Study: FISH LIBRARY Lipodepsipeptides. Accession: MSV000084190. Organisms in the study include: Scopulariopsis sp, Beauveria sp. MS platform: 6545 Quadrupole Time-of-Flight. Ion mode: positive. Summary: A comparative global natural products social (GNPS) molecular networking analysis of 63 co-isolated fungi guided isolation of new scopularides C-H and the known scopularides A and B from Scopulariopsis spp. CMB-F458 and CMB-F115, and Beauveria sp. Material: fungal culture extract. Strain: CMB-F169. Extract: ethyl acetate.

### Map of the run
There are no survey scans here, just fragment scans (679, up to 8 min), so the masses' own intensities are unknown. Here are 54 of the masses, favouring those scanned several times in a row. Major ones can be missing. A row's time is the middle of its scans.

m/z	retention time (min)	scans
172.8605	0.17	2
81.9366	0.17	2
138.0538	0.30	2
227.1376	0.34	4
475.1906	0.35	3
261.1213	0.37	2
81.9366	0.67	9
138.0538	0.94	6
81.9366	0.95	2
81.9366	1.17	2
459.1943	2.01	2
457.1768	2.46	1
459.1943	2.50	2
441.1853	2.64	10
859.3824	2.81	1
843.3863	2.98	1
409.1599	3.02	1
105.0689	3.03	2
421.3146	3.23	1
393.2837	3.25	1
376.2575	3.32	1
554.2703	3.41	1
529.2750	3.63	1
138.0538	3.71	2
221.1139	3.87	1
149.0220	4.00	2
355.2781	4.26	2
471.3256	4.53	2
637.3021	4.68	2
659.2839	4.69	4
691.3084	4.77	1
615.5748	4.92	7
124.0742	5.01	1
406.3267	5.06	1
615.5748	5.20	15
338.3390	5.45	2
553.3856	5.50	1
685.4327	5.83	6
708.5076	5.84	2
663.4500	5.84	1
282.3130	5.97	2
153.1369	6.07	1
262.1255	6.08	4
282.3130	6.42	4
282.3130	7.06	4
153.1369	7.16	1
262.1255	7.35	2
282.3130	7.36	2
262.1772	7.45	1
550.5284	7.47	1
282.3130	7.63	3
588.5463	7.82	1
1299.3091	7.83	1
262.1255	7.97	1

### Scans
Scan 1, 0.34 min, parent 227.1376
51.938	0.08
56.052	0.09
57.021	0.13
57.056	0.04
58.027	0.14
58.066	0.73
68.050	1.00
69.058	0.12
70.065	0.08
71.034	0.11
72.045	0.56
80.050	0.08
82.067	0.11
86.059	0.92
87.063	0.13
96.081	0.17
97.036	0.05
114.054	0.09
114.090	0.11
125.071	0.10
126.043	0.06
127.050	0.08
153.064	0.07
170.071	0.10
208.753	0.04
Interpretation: Formula C11H18N2O3, ion [M+H]+. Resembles cyclo(L-Leu-L-4-Hyp) (CC(C)CC1NC(=O)C2CC(O)CN2C1=O) but not peak for peak; possibly an isomer.
Annotated peaks:
58.027 = C2H4NO+ loss of C9H15NO2
58.066 = C3H8N+ loss of C8H11NO3
68.050 = C4H6N+ loss of C7H13NO3
70.065 = C4H8N+ loss of C7H11NO3
72.045 = C3H6NO+ loss of C8H13NO2
80.050 = C5H6N+ loss of C6H13NO3
82.067 = C5H8N+ loss of C6H11NO3
86.059 = C4H8NO+ loss of C7H11NO2
114.054 = C5H8NO2+ loss of C6H11NO
114.090 = C6H12NO+ loss of C5H7NO2
125.071 = C6H9N2O+ loss of C5H10O2
153.064 = C7H9N2O2+ loss of C4H10O

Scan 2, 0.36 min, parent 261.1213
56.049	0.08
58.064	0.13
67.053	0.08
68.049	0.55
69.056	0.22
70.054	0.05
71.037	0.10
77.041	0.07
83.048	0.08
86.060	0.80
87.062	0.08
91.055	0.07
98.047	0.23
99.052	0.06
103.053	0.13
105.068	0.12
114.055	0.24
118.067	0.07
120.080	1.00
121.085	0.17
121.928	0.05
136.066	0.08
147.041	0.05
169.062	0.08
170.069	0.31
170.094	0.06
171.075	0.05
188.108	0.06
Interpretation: Likely formula C14H16N2O3 ([M+H]+, ion C14H17N2O3+). Confidence 0.96.
Annotated peaks:
56.049 = C3H6N+
58.064 = C3H8N+
67.053 = C5H7+ loss of C9H10N2O3
68.049 = C4H6N+ loss of C10H11NO3
83.048 = C5H7O+ loss of C9H10N2O2
86.060 = C4H8NO+ loss of C10H9NO2
91.055 = C7H7+ loss of C7H10N2O3
103.053 = C8H7+ loss of C6H10N2O3
105.068 = C8H9+ loss of C6H8N2O3
114.055 = C5H8NO2+ loss of C9H9NO
120.080 = C8H10N+ loss of C6H7NO3
169.062 = C7H9N2O3+ loss of C7H8
171.075 = C7H11N2O3+ loss of C7H6
188.108 = C12H14NO+ loss of C2H3NO2
Structure candidates for C14H16N2O3 [M+H]+, most likely first:
cyclo(Phe-4-Hyp), O=C1C(Cc2ccccc2)N=C(O)C2CC(O)CN12: 43%
cyclo(-L-Phe-D-6-Hyp), O=C1C(Cc2ccccc2)N=C(O)C2(O)CCCN12: 21%
O=C1NC(Cc2ccccc2)C(=O)N2CCC(O)C12: 7%
3S-hydroxylcyclo(S-Pro-S-Phe), O=C1NC(Cc2ccccc2)C(=O)N2C(O)CCC12: 6%
other: 23%

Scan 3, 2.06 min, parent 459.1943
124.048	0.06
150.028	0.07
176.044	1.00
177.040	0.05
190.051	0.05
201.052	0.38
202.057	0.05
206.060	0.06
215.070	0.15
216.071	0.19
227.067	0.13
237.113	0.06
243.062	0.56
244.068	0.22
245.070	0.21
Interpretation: Likely formula C23H32O8 ([M+Na]+, ion C23H32NaO8+). Confidence 0.92.
Annotated peaks:
177.040 = C6H9O6+
215.070 = C13H11O3+
227.067 = C12H12NaO3+
237.113 = C13H17O4+
Structure candidates for C23H32O8 [M+Na]+, most likely first:
10,11-dihydroxy-citreoviridin, COc1cc(=O)oc(C=CC=CC(O)C(O)C(C)=CC2(C)OC(C)C(C)(O)C2O)c1C: 48%
CCC1OC2(C)C(O)C(CC(O)C=CC=Cc3oc(=O)cc(OC)c3C)OC1(C)C2O: 10%
other: 42%

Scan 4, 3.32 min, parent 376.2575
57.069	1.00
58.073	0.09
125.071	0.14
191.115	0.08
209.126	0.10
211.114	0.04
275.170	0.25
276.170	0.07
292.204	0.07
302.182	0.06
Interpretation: Likely CC(C)(C)C(=O)Nc1cc(NC(=O)C(C)(C)C)cc(NC(=O)C(C)(C)C)c1 (C21H33N3O3, [M+H]+). Confidence 0.72. Likely class: Benzene and substituted derivatives.
Annotated peaks:
57.069 = C4H9+ from *C(C)(C)C
125.071 = C6H9N2O+
191.115 = C11H15N2O+ loss of C10H19NO2
209.126 = C11H17N2O2+ loss of C10H17NO
276.170 = C15H22N3O2+ loss of C6H12O
Structure candidates for C21H33N3O3 [M+H]+, most likely first:
CC(C)(C)C(=O)Nc1cc(NC(=O)C(C)(C)C)cc(NC(=O)C(C)(C)C)c1: 72%
other: 28%

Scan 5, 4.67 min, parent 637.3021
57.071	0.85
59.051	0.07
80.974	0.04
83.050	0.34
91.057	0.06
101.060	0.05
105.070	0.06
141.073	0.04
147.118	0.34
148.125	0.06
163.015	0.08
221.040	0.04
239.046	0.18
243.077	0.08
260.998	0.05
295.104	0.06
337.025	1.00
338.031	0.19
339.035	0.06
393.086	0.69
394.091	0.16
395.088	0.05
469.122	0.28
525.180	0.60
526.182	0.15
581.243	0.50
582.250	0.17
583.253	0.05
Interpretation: Likely formula C33H50O8P2 ([M+H]+, ion C33H51O8P2+). Confidence 0.77.
Annotated peaks:
57.071 = C4H9+
59.051 = C3H7O+
80.974 = H2O3P+
83.050 = C5H7O+
101.060 = C5H9O2+
105.070 = C8H9+
147.118 = C11H15+
163.015 = C5H8O4P+
295.104 = C8H25O7P2+
393.086 = C15H23O8P2+
525.180 = C25H35O8P2+ loss of C8H16
581.243 = C29H43O8P2+ loss of C4H8
Structure candidates for C33H50O8P2 [M+H]+, most likely first:
CC(C)(C)c1ccc(OP2(=O)OCC3(CO2)COP(=O)(Oc2ccc(C(C)(C)C)cc2C(C)(C)C)OC3)c(C(C)(C)C)c1: 48%
other: 52%

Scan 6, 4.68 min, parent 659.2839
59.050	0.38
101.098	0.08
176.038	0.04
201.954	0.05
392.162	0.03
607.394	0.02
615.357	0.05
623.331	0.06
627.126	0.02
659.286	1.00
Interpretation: Comes out with scan 5, and together they fit one molecule, C33H50O8P2, as [M+H]+ there and [M+Na]+ here. The ion is then C33H50NaO8P2+.
Annotated peaks:
59.050 = C3H7O+
659.286 = C33H50NaO8P2+ precursor

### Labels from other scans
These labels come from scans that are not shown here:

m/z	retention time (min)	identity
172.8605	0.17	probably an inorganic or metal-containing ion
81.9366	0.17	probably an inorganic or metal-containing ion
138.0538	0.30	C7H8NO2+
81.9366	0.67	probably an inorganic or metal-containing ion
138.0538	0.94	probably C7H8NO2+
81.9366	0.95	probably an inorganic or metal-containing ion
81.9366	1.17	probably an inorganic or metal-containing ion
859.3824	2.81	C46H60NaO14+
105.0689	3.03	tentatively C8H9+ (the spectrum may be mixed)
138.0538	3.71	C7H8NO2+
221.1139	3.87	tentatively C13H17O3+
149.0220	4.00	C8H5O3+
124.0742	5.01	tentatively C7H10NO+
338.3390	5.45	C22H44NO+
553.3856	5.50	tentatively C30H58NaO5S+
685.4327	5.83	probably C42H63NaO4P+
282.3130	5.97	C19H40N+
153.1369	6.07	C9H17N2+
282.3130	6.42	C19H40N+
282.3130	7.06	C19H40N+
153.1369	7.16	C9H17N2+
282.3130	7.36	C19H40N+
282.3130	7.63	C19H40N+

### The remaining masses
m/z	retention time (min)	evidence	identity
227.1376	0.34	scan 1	tentatively cyclo(L-Leu-L-4-Hyp) or an isomer, C11H18N2O3 [M+H]+
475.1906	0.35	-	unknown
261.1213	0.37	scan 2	probably C14H16N2O3 [M+H]+
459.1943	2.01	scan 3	probably C23H32O8 [M+Na]+
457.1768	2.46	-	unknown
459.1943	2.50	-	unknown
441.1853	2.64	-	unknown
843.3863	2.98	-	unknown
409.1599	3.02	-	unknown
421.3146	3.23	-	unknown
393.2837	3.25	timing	probably [M+NH4]+ of the molecule that gives 376.2575 (C21H33N3O3), usually a lab contaminant
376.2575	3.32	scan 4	likely CC(C)(C)C(=O)Nc1cc(NC(=O)C(C)(C)C)cc(NC(=O)C(C)(C)C)c1, C21H33N3O3 [M+H]+, usually a lab contaminant
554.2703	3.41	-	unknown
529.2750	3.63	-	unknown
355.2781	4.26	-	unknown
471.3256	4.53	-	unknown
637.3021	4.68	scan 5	probably C33H50O8P2 [M+H]+
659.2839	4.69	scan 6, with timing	probably [M+Na]+ of the molecule that gives 637.3021 (C33H50O8P2)
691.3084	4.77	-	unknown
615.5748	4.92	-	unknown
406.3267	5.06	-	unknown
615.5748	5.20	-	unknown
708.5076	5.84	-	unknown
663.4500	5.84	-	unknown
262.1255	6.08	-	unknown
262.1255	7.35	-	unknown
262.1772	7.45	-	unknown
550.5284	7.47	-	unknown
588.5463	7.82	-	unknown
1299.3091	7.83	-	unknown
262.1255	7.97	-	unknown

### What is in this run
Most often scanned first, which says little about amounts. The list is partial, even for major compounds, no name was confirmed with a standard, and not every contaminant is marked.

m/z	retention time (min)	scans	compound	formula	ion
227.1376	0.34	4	tentatively cyclo(L-Leu-L-4-Hyp) or an isomer	C11H18N2O3	[M+H]+
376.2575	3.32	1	likely CC(C)(C)C(=O)Nc1cc(NC(=O)C(C)(C)C)cc(NC(=O)C(C)(C)C)c1, usually a lab contaminant	C21H33N3O3	[M+H]+